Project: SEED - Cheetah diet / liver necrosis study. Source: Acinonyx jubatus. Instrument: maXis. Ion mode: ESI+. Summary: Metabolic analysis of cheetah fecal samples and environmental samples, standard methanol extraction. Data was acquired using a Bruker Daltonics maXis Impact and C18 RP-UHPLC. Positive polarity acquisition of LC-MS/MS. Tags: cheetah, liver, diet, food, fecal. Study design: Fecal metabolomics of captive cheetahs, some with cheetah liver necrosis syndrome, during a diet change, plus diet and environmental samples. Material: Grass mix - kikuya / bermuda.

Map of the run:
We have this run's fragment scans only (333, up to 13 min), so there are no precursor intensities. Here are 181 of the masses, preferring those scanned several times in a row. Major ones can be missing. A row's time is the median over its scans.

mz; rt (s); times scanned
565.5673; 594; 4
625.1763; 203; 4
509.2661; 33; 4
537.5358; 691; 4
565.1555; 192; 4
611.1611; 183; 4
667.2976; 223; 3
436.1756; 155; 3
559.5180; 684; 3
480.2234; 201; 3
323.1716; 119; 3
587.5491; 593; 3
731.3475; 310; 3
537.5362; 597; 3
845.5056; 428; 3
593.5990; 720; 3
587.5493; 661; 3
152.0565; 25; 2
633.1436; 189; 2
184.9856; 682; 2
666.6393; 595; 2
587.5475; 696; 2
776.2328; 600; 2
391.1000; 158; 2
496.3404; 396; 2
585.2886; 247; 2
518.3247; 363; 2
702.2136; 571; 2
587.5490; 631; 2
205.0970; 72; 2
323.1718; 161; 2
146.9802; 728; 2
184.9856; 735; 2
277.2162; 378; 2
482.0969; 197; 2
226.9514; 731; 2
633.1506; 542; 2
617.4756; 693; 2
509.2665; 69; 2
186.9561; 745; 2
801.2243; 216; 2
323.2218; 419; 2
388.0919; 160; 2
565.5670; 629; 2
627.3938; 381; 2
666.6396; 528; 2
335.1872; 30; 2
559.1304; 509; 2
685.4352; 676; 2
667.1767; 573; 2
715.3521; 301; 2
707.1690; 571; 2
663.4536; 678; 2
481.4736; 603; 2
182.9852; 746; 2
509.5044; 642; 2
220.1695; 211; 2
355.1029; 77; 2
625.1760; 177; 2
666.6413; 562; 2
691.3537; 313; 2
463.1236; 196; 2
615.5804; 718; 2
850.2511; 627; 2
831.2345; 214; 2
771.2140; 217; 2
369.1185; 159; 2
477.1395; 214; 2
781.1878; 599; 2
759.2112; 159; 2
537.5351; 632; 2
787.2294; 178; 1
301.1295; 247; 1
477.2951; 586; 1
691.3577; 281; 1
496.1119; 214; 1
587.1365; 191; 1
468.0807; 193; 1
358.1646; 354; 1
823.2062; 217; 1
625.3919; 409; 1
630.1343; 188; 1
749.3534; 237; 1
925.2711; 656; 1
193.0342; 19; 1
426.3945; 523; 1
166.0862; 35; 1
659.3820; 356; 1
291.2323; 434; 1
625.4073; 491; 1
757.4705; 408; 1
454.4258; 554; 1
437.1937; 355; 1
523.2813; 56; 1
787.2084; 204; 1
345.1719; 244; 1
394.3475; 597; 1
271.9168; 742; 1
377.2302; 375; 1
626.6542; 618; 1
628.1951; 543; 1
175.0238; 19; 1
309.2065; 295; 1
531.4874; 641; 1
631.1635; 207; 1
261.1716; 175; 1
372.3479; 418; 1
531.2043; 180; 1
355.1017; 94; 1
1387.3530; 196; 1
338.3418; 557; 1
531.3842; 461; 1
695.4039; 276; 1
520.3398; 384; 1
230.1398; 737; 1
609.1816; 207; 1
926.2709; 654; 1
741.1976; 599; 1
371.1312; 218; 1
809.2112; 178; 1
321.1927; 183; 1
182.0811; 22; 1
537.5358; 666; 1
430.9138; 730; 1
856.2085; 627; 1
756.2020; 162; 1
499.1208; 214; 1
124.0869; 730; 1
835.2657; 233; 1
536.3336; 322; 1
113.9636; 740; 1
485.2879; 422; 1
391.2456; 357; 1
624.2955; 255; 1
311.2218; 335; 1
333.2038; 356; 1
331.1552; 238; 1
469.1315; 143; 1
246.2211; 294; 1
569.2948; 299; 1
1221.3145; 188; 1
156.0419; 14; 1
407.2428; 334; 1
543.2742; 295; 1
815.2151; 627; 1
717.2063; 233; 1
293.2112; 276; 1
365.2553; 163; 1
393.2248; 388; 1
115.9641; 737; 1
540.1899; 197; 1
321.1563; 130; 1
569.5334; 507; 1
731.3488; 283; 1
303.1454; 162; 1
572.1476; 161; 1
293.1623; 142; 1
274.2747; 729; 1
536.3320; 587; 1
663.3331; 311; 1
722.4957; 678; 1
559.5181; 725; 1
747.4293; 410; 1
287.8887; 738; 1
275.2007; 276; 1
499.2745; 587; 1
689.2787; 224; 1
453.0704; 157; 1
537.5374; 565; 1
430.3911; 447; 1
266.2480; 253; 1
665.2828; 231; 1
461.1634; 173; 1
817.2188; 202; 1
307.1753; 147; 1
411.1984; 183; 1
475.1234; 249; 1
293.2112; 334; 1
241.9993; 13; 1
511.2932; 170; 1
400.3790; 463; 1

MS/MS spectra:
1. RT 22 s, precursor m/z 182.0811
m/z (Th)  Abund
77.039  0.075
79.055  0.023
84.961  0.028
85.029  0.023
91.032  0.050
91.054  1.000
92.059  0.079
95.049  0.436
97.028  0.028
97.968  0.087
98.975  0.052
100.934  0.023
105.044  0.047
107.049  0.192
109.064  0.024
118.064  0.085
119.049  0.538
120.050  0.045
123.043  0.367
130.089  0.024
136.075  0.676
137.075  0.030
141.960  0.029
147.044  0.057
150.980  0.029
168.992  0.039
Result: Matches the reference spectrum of Tyrosine. Formula C9H11NO3, ion [M+H]+, structure NC(Cc1ccc(O)cc1)C(=O)O. Belongs to Organic acids and derivatives > Carboxylic acids and derivatives.
Peak formulas, by exact mass:
136.075 = C8H10NO+ tyrosine immonium
123.043 = C7H7O2+
119.049 = C8H7O+
107.049 = C7H7O+ hydroxybenzyl
95.049 = C6H7O+
91.054 = C7H7+ benzyl/tropylium
77.039 = C6H5+ phenyl

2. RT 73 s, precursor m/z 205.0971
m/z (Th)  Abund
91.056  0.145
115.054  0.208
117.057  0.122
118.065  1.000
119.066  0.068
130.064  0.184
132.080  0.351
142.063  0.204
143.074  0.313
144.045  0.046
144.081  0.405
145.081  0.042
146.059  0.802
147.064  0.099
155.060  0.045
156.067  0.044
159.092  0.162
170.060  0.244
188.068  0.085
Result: [M+H]+, C11H12N2O2, NC(Cc1c[nH]c2ccccc12)C(=O)O, Tryptophan [level 2]. Class: Indoles and derivatives.
Peak formulas, by exact mass:
170.060 = C11H8NO+
159.092 = C10H11N2+ tryptophan immonium
146.059 = C9H8NO+
144.081 = C10H10N+
132.080 = C9H10N+
130.064 = C9H8N+ indolylmethyl (quinolinium)
118.065 = C8H8N+
117.057 = C8H7N+•
115.054 = C9H7+

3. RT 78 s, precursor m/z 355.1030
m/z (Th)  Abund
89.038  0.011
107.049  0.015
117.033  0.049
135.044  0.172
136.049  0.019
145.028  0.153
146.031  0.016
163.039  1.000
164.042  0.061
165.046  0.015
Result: C16H18O9, seen as [M+H]+. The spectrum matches Chlorogenic Acid, O=C(C=Cc1ccc(O)c(O)c1)OC1CC(O)(C(=O)O)CC(O)C1O (MSI level 2). Alternative with the same formula: Cryptochlorogenic acid (O=C(C=Cc1ccc(O)c(O)c1)OC1C(O)CC(O)(C(=O)O)CC1O). Compound class: Organic oxygen compounds > Organooxygen compounds.
Peak formulas, by exact mass:
163.039 = C9H7O3+
145.028 = C9H5O2+
135.044 = C8H7O2+
117.033 = C8H5O+
107.049 = C7H7O+
89.038 = C7H5+

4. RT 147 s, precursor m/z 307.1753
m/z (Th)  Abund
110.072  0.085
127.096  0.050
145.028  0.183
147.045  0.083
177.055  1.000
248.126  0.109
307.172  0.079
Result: Likely Feruloyl agmatine, COc1cc(C=CC(=O)NCCCCNC(=N)N)ccc1O (C15H22N4O3, [M+H]+). Estimated probability 0.83. Class: Cinnamic acids and derivatives.
Possible structures for C15H22N4O3 [M+H]+ (probability):
Feruloyl agmatine, COc1cc(C=CC(=O)NCCCCNC(=N)N)ccc1O: 83%
something else: 17%
Peak formulas, by exact mass:
248.126 = C12H16N4O2+•
177.055 = C10H9O3+ feruloyl acylium
147.045 = C9H7O2+ coumaroyl acylium
145.028 = C9H5O2+
110.072 = C5H8N3+

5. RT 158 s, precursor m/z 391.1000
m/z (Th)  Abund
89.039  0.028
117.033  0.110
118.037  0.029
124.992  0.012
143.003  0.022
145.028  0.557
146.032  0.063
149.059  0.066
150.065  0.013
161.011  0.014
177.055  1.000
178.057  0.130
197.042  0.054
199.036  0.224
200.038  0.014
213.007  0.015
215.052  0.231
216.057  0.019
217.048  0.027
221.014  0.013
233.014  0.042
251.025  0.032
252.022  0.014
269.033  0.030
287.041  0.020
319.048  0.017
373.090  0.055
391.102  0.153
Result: C17H20O9, [M+Na]+: 3-O-Feruloylquinic acid or an isomer (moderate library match). COc1cc(C=CC(=O)OC2CC(O)(C(=O)O)CC(O)C2O)ccc1O Alternative with the same formula: 4-Feruloylquinic acid (COc1cc(C=CC(=O)OC2C(O)CC(O)(C(=O)O)CC2O)ccc1O). Belongs to Organooxygen compounds.
Peak formulas, by exact mass:
391.102 = C17H20NaO9+ precursor
373.090 = C17H18NaO8+
217.048 = C10H10NaO4+
215.052 = C7H12NaO6+
199.036 = C10H8NaO3+
197.042 = C7H10NaO5+
177.055 = C10H9O3+
149.059 = C9H9O2+
145.028 = C9H5O2+
117.033 = C8H5O+
89.039 = C7H5+

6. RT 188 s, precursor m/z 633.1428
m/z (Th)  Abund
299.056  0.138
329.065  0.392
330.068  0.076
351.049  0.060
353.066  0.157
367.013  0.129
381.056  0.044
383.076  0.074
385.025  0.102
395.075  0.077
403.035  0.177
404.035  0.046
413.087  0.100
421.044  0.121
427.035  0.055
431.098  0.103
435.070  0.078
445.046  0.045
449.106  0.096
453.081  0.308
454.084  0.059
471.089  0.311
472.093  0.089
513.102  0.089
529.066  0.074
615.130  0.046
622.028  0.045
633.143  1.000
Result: Likely 2''-O-Galactopyranosylorientin, O=c1cc(-c2ccc(O)c(O)c2)oc2c(C3OC(CO)C(O)C(O)C3OC3OC(CO)C(O)C(O)C3O)c(O)cc(O)c12 or a close isomer (C27H30O16, [M+Na]+). Estimated probability 0.86. Class: Flavonoids.
Possible structures for C27H30O16 [M+Na]+ (probability):
2''-O-Galactopyranosylorientin, O=c1cc(-c2ccc(O)c(O)c2)oc2c(C3OC(CO)C(O)C(O)C3OC3OC(CO)C(O)C(O)C3O)c(O)cc(O)c12: 16%
Lutonarin, O=c1cc(-c2ccc(O)c(O)c2)oc2cc(OC3OC(CO)C(O)C(O)C3O)c(C3OC(CO)C(O)C(O)C3O)c(O)c12: 4%
something else: 80%
Peak formulas, by exact mass:
633.143 = C27H30NaO16+ precursor
615.130 = C27H28NaO15+
471.089 = C21H20NaO11+
453.081 = C21H18NaO10+
435.070 = C21H16NaO9+
431.098 = C21H19O10+
413.087 = C21H17O9+
403.035 = C11H15O16+
395.075 = C19H16NaO8+
385.025 = C11H13O15+
383.076 = C20H15O8+
367.013 = C9H12NaO14+
353.066 = C19H13O7+
351.049 = C19H11O7+
329.065 = C17H13O7+
299.056 = C16H11O6+

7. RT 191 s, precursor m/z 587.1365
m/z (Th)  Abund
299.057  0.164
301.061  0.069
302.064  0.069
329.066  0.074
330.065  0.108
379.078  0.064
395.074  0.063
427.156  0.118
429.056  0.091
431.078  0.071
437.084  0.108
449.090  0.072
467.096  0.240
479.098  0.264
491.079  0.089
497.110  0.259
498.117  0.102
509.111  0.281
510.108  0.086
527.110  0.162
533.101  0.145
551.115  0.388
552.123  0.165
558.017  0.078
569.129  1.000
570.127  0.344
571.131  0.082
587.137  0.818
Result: Likely Schaftoside, O=c1cc(-c2ccc(O)cc2)oc2c(C3OCC(O)C(O)C3O)c(O)c(C3OC(CO)C(O)C(O)C3O)c(O)c12 or a close isomer (C26H28O14, [M+Na]+). Estimated probability 0.72. Class: Flavonoids.
Possible structures for C26H28O14 [M+Na]+ (probability):
Schaftoside, O=c1cc(-c2ccc(O)cc2)oc2c(C3OCC(O)C(O)C3O)c(O)c(C3OC(CO)C(O)C(O)C3O)c(O)c12: 36%
Isoschaftoside, O=c1cc(-c2ccc(O)cc2)oc2c(C3OC(CO)C(O)C(O)C3O)c(O)c(C3OCC(O)C(O)C3O)c(O)c12: 15%
Apigenin 6-C-glucoside 8-C-arabinoside, O=c1cc(-c2ccc(O)cc2)oc2c(C3OC(CO)C(O)C3O)c(O)c(C3OC(CO)C(O)C(O)C3O)c(O)c12: 11%
COc1ccc(-c2cc(=O)c3c(O)c(C4OCC(O)C(O)C4O)c(O)c(C4OCC(O)C(O)C4O)c3o2)cc1O: 5%
O=c1cc(-c2ccc(O)cc2)oc2c(C3OC(CO)C(O)C(O)C3O)c(O)c(C3OC(CO)C(O)C3O)c(O)c12: 3%
something else: 30%
Peak formulas, by exact mass:
587.137 = C26H28NaO14+ precursor
569.129 = C26H26NaO13+
498.117 = C25H22O11+•
491.079 = C20H20NaO13+
479.098 = C25H19O10+
449.090 = C15H22NaO14+
437.084 = C21H18NaO9+
395.074 = C19H16NaO8+
379.078 = C19H16NaO7+
329.066 = C17H13O7+
299.057 = C7H16NaO11+

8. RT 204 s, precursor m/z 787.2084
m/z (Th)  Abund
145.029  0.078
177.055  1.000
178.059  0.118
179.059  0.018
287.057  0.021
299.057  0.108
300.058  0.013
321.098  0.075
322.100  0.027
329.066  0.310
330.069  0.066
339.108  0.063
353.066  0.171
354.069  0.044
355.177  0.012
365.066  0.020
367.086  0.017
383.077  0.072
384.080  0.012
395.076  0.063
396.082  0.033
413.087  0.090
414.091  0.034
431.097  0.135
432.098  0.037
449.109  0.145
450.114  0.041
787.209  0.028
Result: COc1cc(C=CC(=O)OCC2OC(OC3C(c4c(O)cc5oc(-c6ccc(O)c(O)c6)cc(=O)c5c4O)OC(CO)C(O)C3O)C(O)C(O)C2O)ccc1O or a close isomer (C37H38O19, [M+H]+). Estimated probability 0.96. Class: Flavonoids.
Possible structures for C37H38O19 [M+H]+ (probability):
COc1cc(C=CC(=O)OCC2OC(OC3C(c4c(O)cc5oc(-c6ccc(O)c(O)c6)cc(=O)c5c4O)OC(CO)C(O)C3O)C(O)C(O)C2O)ccc1O: 19%
7-O-(6-feruoylglucosyl)isoorientin, COc1cc(C=CC(=O)OCC2OC(Oc3cc4oc(-c5ccc(O)c(O)c5)cc(=O)c4c(O)c3C3OC(CO)C(O)C(O)C3O)C(O)C(O)C2O)ccc1O: 8%
something else: 73%
Peak formulas, by exact mass:
787.209 = C37H39O19+ precursor
449.109 = C21H21O11+
431.097 = C21H19O10+
413.087 = C21H17O9+
395.076 = C21H15O8+
383.077 = C20H15O8+
353.066 = C19H13O7+
339.108 = C16H19O8+
329.066 = C17H13O7+
177.055 = C10H9O3+
145.029 = C9H5O2+

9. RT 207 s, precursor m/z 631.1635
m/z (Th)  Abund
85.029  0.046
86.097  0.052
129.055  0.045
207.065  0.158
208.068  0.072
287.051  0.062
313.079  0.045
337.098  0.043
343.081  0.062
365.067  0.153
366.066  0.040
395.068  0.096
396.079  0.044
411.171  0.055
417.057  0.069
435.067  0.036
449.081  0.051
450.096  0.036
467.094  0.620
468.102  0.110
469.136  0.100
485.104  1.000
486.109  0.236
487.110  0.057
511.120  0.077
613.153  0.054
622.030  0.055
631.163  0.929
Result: [M+Na]+ of C28H32O15; a weak lead is COc1cc(-c2cc(=O)c3c(O)c(C4OC(CO)C(O)C(O)C4OC4OC(C)C(O)C(O)C4O)c(O)cc3o2)ccc1O or something close to it. Estimated probability 0.52.
Peak formulas, by exact mass:
631.163 = C28H32NaO15+ precursor
613.153 = C28H30NaO14+
511.120 = C24H24NaO11+
485.104 = C22H22NaO11+
469.136 = C21H25O12+
468.102 = C22H21NaO10+•
467.094 = C22H20NaO10+
343.081 = C18H15O7+
207.065 = C11H11O4+
129.055 = C6H9O3+
85.029 = C4H5O2+

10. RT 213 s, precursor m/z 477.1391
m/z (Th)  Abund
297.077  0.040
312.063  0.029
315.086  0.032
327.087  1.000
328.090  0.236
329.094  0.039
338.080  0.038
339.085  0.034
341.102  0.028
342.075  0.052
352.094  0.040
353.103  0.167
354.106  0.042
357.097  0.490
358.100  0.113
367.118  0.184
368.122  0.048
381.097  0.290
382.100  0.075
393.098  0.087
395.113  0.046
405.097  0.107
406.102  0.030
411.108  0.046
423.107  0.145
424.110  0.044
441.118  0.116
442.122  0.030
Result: Likely COc1cc(-c2cc(=O)c3c(O)c(C4OC(CO)C(O)C(O)C4O)c(OC)cc3o2)ccc1O or a close isomer (C23H24O11, [M+H]+). Estimated probability 0.82.
Peak formulas, by exact mass:
441.118 = C23H21O9+
423.107 = C23H19O8+
411.108 = C22H19O8+
405.097 = C23H17O7+
395.113 = C22H19O7+
393.098 = C22H17O7+
381.097 = C21H17O7+
367.118 = C21H19O6+
357.097 = C19H17O7+
353.103 = C20H17O6+
327.087 = C18H15O6+

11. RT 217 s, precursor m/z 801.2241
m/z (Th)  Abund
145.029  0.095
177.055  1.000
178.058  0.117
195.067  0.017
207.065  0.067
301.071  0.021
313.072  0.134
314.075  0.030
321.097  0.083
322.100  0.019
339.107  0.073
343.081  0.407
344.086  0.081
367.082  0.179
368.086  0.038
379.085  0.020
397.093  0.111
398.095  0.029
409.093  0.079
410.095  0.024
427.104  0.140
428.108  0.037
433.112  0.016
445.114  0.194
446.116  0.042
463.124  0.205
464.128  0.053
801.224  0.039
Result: isoscoparin 2''-[6-(E)-feruloylglucoside], COc1cc(C=CC(=O)OCC2OC(OC3C(c4c(O)cc5oc(-c6ccc(O)c(OC)c6)cc(=O)c5c4O)OC(CO)C(O)C3O)C(O)C(O)C2O)ccc1O or a close isomer (C38H40O19, [M+H]+). Estimated probability 0.95. Class: Flavonoids.
Peak formulas, by exact mass:
801.224 = C38H41O19+ precursor
463.124 = C22H23O11+
445.114 = C22H21O10+
409.093 = C22H17O8+
397.093 = C21H17O8+
367.082 = C20H15O7+
343.081 = C18H15O7+
339.107 = C16H19O8+
321.097 = C16H17O7+
207.065 = C11H11O4+
177.055 = C10H9O3+
145.029 = C9H5O2+

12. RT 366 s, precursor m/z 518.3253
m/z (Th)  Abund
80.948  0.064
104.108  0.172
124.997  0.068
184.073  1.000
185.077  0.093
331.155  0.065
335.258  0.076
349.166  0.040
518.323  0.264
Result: LPC 18:3, C26H48NO7P, [M+H]+; lysophosphatidylcholine by its class-specific fragments.
Peak formulas, by exact mass:
518.323 = C26H49NO7P+ precursor
335.258 = C21H35O3+
184.073 = C5H15NO4P+
104.108 = C5H14NO+

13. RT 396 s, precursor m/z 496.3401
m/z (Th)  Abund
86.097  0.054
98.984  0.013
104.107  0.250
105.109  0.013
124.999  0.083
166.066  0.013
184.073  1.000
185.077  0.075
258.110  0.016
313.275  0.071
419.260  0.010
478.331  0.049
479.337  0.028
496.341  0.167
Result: lysophosphatidylcholine; LPC 16:0; C24H50NO7P; [M+H]+. Branching and the place of the chain on the backbone are not determined.
Peak formulas, by exact mass:
496.341 = C24H51NO7P+ precursor
184.073 = C5H15NO4P+
124.999 = C2H6O4P+
104.107 = C5H14NO+
86.097 = C5H12N+

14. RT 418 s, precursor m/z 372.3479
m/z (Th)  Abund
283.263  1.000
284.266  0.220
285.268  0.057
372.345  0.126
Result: [M]+ of C22H46NO3; a weak lead is 2-hexadecanoyloxyethyl-(2-hydroxyethyl)-dimethylazanium, CCCCCCCCCCCCCCCC(=O)OCC[N+](C)(C)CCO or something close to it. Estimated probability 0.63. Class: Organonitrogen compounds.
Peak formulas, by exact mass:
372.345 = C22H46NO3+ precursor
283.263 = C18H35O2+

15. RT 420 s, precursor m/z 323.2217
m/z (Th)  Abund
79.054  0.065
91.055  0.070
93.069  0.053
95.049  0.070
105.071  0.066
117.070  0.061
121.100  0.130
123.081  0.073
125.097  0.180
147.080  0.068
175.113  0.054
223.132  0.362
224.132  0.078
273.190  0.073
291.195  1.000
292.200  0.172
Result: A weak lead: FA 18:4;O2 methyl ester, C19H30O4, [M+H]+. Estimated probability 0.67.
Peak formulas, by exact mass:
291.195 = C18H27O3+
147.080 = C10H11O+
125.097 = C8H13O+
123.081 = C8H11O+
117.070 = C9H9+
105.071 = C8H9+
95.049 = C6H7O+
91.055 = C7H7+
79.054 = C6H7+

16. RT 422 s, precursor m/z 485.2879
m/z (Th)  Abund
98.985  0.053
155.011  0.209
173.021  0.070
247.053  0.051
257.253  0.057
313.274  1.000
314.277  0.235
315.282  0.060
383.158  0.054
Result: [M+H]+ of LPG 16:0, C22H45O9P; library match, given at the level the spectrum supports. Compound class: lysophosphatidylglycerol.
Peak formulas, by exact mass:
313.274 = C19H37O3+
173.021 = C3H10O6P+
155.011 = C3H8O5P+

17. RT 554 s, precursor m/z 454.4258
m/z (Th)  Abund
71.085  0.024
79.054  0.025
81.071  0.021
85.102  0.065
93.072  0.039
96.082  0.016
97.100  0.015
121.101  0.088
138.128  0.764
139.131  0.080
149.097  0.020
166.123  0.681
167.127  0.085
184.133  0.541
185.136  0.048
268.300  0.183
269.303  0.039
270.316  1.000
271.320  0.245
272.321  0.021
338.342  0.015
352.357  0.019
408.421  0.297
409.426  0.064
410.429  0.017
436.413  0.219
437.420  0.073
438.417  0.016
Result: [M+H]+ of C28H55NO3; a weak lead is 10-(octadecylamino)-10-oxodecanoic acid, CCCCCCCCCCCCCCCCCCNC(=O)CCCCCCCCC(=O)O or something close to it. Estimated probability 0.69. Class: Fatty Acyls.
Peak formulas, by exact mass:
408.421 = C27H54NO+
270.316 = C18H40N+
268.300 = C18H38N+
184.133 = C10H18NO2+
166.123 = C10H16NO+
138.128 = C9H16N+
121.101 = C9H13+
85.102 = C6H13+

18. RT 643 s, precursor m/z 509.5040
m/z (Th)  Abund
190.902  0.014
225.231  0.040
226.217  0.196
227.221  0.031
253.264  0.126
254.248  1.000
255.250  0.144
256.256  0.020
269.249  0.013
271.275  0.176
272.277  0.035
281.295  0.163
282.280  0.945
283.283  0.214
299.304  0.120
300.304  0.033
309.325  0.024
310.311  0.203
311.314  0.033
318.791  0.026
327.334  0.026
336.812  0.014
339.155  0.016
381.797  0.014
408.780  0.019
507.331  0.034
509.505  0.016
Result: [M+H]+ of C32H64N2O2; a weak lead is N-[2-(tetradecanoylamino)ethyl]hexadecanamide, CCCCCCCCCCCCCCCC(=O)NCCNC(=O)CCCCCCCCCCCCC or something close to it. Estimated probability 0.50. Class: Fatty Acyls.
Peak formulas, by exact mass:
509.505 = C32H65N2O2+ precursor
310.311 = C20H40NO+
282.280 = C18H36NO+
281.295 = C18H37N2+
271.275 = C16H35N2O+
254.248 = C16H32NO+
253.264 = C16H33N2+
226.217 = C14H28NO+

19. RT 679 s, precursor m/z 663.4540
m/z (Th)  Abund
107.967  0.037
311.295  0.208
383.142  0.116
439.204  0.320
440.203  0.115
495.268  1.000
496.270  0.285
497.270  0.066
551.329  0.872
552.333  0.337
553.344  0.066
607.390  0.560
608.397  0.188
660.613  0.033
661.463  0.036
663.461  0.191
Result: Tris(2,4-di-tert-butylphenyl)phosphate, C42H63O4P, [M+H]+, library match (level 2). SMILES C(C)(C)(C)c1cc(C(C)(C)C)ccc1OP(=O)(Oc1ccc(C(C)(C)C)cc1C(C)(C)C)Oc1ccc(C(C)(C)C)cc1C(C)(C)C. Compound class: Organic acids and derivatives > Organic phosphoric acids and derivatives.
Peak formulas, by exact mass:
663.461 = C42H64O4P+ precursor
608.397 = C38H57O4P+•
607.390 = C38H56O4P+
551.329 = C34H48O4P+
439.204 = C26H32O4P+
383.142 = C22H24O4P+

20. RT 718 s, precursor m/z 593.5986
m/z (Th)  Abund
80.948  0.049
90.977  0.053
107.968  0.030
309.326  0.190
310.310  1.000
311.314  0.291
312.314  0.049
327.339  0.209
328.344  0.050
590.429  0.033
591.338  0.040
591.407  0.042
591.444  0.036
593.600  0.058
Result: Likely CCCCCCCCCCCCCCCCCC(=O)NCCNC(=O)CCCCCCCCCCCCCCCCC or a close isomer (C38H76N2O2, [M+H]+). Estimated probability 0.74. Class: Fatty Acyls.
Peak formulas, by exact mass:
593.600 = C38H77N2O2+ precursor
310.310 = C20H40NO+
309.326 = C20H41N2+

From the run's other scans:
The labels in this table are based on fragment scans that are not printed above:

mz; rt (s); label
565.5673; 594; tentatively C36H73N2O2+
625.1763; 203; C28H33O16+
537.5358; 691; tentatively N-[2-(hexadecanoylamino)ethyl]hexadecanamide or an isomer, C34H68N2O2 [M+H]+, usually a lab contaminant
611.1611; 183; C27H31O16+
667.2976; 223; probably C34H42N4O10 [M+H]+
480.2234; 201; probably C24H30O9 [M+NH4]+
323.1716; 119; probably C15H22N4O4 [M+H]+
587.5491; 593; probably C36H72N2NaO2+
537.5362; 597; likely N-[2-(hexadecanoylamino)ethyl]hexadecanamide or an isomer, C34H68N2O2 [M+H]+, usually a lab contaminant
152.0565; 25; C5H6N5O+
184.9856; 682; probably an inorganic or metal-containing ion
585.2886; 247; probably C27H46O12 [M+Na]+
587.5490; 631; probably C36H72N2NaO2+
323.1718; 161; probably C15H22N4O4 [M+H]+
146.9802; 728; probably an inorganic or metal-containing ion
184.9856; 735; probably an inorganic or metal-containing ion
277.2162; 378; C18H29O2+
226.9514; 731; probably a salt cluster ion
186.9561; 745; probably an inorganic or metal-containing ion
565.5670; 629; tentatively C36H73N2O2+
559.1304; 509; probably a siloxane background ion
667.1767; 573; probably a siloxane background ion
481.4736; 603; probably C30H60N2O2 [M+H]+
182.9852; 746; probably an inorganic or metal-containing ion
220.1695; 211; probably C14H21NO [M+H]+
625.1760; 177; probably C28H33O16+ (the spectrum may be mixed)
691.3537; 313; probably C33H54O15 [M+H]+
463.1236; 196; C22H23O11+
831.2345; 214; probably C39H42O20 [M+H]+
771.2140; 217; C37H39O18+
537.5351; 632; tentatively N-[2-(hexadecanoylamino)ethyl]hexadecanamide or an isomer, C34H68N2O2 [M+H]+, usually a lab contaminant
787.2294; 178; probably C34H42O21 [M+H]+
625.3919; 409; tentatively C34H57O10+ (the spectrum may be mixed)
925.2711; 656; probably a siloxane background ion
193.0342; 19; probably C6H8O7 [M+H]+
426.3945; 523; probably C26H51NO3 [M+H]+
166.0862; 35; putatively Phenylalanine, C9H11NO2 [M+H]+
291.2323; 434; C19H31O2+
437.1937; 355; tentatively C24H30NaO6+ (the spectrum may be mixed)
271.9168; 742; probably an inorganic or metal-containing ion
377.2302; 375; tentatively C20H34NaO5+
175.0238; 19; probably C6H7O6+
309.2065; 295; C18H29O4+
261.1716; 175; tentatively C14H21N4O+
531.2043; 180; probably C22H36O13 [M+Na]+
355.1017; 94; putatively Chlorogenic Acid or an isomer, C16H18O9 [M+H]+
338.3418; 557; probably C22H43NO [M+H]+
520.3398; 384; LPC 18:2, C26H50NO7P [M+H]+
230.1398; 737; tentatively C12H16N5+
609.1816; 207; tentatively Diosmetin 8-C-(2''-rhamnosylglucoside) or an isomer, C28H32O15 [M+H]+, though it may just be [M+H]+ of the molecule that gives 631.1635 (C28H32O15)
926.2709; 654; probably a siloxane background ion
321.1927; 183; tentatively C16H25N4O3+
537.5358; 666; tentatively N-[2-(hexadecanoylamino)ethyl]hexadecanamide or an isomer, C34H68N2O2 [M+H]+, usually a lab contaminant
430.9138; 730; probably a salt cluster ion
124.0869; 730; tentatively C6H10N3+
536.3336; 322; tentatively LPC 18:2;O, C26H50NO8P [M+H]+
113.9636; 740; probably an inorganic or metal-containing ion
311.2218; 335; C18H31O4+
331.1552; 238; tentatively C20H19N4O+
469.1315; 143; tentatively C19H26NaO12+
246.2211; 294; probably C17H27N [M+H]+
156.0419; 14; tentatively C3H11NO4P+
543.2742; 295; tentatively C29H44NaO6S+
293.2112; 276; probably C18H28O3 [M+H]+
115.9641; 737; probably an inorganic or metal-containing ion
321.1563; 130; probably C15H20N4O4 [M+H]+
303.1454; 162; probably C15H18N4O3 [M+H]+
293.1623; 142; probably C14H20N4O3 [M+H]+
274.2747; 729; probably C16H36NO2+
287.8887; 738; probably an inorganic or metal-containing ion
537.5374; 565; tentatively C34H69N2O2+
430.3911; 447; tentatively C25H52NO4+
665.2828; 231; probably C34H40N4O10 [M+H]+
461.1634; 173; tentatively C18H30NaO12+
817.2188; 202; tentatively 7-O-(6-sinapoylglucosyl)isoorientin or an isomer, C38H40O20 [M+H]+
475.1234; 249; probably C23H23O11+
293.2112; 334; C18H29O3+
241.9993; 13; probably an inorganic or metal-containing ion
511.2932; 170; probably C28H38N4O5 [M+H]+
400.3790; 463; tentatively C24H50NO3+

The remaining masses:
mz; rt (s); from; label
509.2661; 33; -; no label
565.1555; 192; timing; probably [M+H]+ of the molecule that gives 587.1365 (likely Schaftoside or an isomer)
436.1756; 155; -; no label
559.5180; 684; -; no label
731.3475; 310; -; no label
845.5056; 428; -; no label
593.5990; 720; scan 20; likely CCCCCCCCCCCCCCCCCC(=O)NCCNC(=O)CCCCCCCCCCCCCCCCC or an isomer, C38H76N2O2 [M+H]+, usually a lab contaminant
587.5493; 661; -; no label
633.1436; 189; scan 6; likely 2''-O-Galactopyranosylorientin or an isomer, C27H30O16 [M+Na]+
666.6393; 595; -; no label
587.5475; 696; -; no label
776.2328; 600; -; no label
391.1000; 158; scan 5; tentatively 3-O-Feruloylquinic acid or an isomer, C17H20O9 [M+Na]+
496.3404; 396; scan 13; LPC 16:0, C24H50NO7P [M+H]+
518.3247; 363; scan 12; LPC 18:3, C26H48NO7P [M+H]+
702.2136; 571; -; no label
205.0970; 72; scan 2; putatively Tryptophan, C11H12N2O2 [M+H]+
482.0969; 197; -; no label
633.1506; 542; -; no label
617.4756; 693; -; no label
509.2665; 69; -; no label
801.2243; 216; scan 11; isoscoparin 2''-[6-(E)-feruloylglucoside] or an isomer, C38H40O19 [M+H]+
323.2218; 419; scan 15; tentatively FA 18:4;O2 methyl ester, C19H30O4 [M+H]+
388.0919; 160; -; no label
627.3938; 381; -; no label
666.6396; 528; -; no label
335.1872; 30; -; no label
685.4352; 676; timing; probably [M+Na]+ of the molecule that gives 663.4536 (putatively Tris(2,4-di-tert-butylphenyl)phosphate), usually a lab contaminant
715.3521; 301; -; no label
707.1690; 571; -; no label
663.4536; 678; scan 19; putatively Tris(2,4-di-tert-butylphenyl)phosphate, C42H63O4P [M+H]+, usually a lab contaminant
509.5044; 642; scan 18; tentatively N-[2-(tetradecanoylamino)ethyl]hexadecanamide or an isomer, C32H64N2O2 [M+H]+, usually a lab contaminant
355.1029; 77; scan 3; putatively Chlorogenic Acid or an isomer, C16H18O9 [M+H]+
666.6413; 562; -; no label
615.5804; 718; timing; probably [M+Na]+ of the molecule that gives 593.5990 (C38H76N2O2), usually a lab contaminant
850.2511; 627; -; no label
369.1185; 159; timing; probably [M+H]+ of the molecule that gives 391.1000 (tentatively 3-O-Feruloylquinic acid or an isomer)
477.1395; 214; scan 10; likely COc1cc(-c2cc(=O)c3c(O)c(C4OC(CO)C(O)C(O)C4O)c(OC)cc3o2)ccc1O or an isomer, C23H24O11 [M+H]+
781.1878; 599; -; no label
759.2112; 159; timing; probably [2M+Na]+ of the molecule that gives 391.1000 (tentatively 3-O-Feruloylquinic acid or an isomer)
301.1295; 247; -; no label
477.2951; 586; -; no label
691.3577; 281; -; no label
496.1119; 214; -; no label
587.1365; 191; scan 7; likely Schaftoside or an isomer, C26H28O14 [M+Na]+
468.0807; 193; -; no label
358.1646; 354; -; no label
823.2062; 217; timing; probably [M+Na]+ of the molecule that gives 801.2243 (isoscoparin 2''-[6-(E)-feruloylglucoside] or an isomer)
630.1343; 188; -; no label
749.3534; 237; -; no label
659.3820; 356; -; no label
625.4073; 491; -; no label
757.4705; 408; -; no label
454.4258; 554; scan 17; tentatively 10-(octadecylamino)-10-oxodecanoic acid or an isomer, C28H55NO3 [M+H]+, usually a lab contaminant
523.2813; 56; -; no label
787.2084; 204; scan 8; COc1cc(C=CC(=O)OCC2OC(OC3C(c4c(O)cc5oc(-c6ccc(O)c(O)c6)cc(=O)c5c4O)OC(CO)C(O)C3O)C(O)C(O)C2O)ccc1O or an isomer, C37H38O19 [M+H]+
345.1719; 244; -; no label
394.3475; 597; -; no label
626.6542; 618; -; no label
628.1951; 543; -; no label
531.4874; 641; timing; probably [M+Na]+ of the molecule that gives 509.5044 (C32H64N2O2), usually a lab contaminant
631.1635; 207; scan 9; tentatively COc1cc(-c2cc(=O)c3c(O)c(C4OC(CO)C(O)C(O)C4OC4OC(C)C(O)C(O)C4O)c(O)cc3o2)ccc1O or an isomer, C28H32O15 [M+Na]+
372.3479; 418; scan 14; tentatively 2-hexadecanoyloxyethyl-(2-hydroxyethyl)-dimethylazanium or an isomer, C22H46NO3 [M]+
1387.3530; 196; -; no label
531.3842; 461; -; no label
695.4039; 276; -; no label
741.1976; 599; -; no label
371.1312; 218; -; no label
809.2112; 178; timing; probably [M+Na]+ of the molecule that gives 787.2294 (C34H42O21)
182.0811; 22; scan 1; putatively Tyrosine, C9H11NO3 [M+H]+
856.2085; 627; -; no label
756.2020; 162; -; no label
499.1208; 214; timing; probably [M+Na]+ of the molecule that gives 477.1395 (C23H24O11)
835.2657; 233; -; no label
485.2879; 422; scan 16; putatively LPG 16:0, C22H45O9P [M+H]+
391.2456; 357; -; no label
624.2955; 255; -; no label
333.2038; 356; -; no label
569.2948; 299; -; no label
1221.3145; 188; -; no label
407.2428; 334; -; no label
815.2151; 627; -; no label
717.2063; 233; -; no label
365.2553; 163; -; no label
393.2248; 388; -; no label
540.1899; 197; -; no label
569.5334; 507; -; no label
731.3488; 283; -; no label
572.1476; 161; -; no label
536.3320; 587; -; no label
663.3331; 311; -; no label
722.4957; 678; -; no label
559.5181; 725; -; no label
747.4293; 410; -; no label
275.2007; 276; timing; probably [M+H-H2O]+ of the molecule that gives 293.2112 (C18H28O3)
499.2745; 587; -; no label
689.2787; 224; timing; probably [M+Na]+ of the molecule that gives 667.2976 (C34H42N4O10)
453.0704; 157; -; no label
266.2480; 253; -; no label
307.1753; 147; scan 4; likely Feruloyl agmatine, C15H22N4O3 [M+H]+
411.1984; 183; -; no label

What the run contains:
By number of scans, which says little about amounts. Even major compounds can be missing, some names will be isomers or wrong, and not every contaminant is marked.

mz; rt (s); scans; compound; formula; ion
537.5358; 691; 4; tentatively N-[2-(hexadecanoylamino)ethyl]hexadecanamide or an isomer, usually a lab contaminant; C34H68N2O2; [M+H]+
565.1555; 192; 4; likely Schaftoside or an isomer; C26H28O14; probably [M+H]+
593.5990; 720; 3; likely CCCCCCCCCCCCCCCCCC(=O)NCCNC(=O)CCCCCCCCCCCCCCCCC or an isomer, usually a lab contaminant; C38H76N2O2; [M+H]+
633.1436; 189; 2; likely 2''-O-Galactopyranosylorientin or an isomer; C27H30O16; [M+Na]+
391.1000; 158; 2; tentatively 3-O-Feruloylquinic acid or an isomer; C17H20O9; [M+Na]+
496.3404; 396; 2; LPC 16:0; C24H50NO7P; [M+H]+
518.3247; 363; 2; LPC 18:3; C26H48NO7P; [M+H]+
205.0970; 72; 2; putatively Tryptophan; C11H12N2O2; [M+H]+
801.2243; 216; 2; isoscoparin 2''-[6-(E)-feruloylglucoside] or an isomer; C38H40O19; [M+H]+
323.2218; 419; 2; tentatively FA 18:4;O2 methyl ester; C19H30O4; [M+H]+
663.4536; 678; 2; putatively Tris(2,4-di-tert-butylphenyl)phosphate, usually a lab contaminant; C42H63O4P; [M+H]+
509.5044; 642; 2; tentatively N-[2-(tetradecanoylamino)ethyl]hexadecanamide or an isomer, usually a lab contaminant; C32H64N2O2; [M+H]+
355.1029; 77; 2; putatively Chlorogenic Acid or an isomer; C16H18O9; [M+H]+
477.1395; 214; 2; likely COc1cc(-c2cc(=O)c3c(O)c(C4OC(CO)C(O)C(O)C4O)c(OC)cc3o2)ccc1O or an isomer; C23H24O11; [M+H]+
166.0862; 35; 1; putatively Phenylalanine; C9H11NO2; [M+H]+
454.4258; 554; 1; tentatively 10-(octadecylamino)-10-oxodecanoic acid or an isomer, usually a lab contaminant; C28H55NO3; [M+H]+
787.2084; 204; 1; COc1cc(C=CC(=O)OCC2OC(OC3C(c4c(O)cc5oc(-c6ccc(O)c(O)c6)cc(=O)c5c4O)OC(CO)C(O)C3O)C(O)C(O)C2O)ccc1O or an isomer; C37H38O19; [M+H]+
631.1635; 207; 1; tentatively COc1cc(-c2cc(=O)c3c(O)c(C4OC(CO)C(O)C(O)C4OC4OC(C)C(O)C(O)C4O)c(O)cc3o2)ccc1O or an isomer; C28H32O15; [M+Na]+
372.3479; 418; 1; tentatively 2-hexadecanoyloxyethyl-(2-hydroxyethyl)-dimethylazanium or an isomer; C22H46NO3; [M]+
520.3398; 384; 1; LPC 18:2; C26H50NO7P; [M+H]+
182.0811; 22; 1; putatively Tyrosine; C9H11NO3; [M+H]+
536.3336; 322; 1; tentatively LPC 18:2;O; C26H50NO8P; [M+H]+
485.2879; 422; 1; putatively LPG 16:0; C22H45O9P; [M+H]+
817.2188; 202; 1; tentatively 7-O-(6-sinapoylglucosyl)isoorientin or an isomer; C38H40O20; [M+H]+
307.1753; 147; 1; likely Feruloyl agmatine; C15H22N4O3; [M+H]+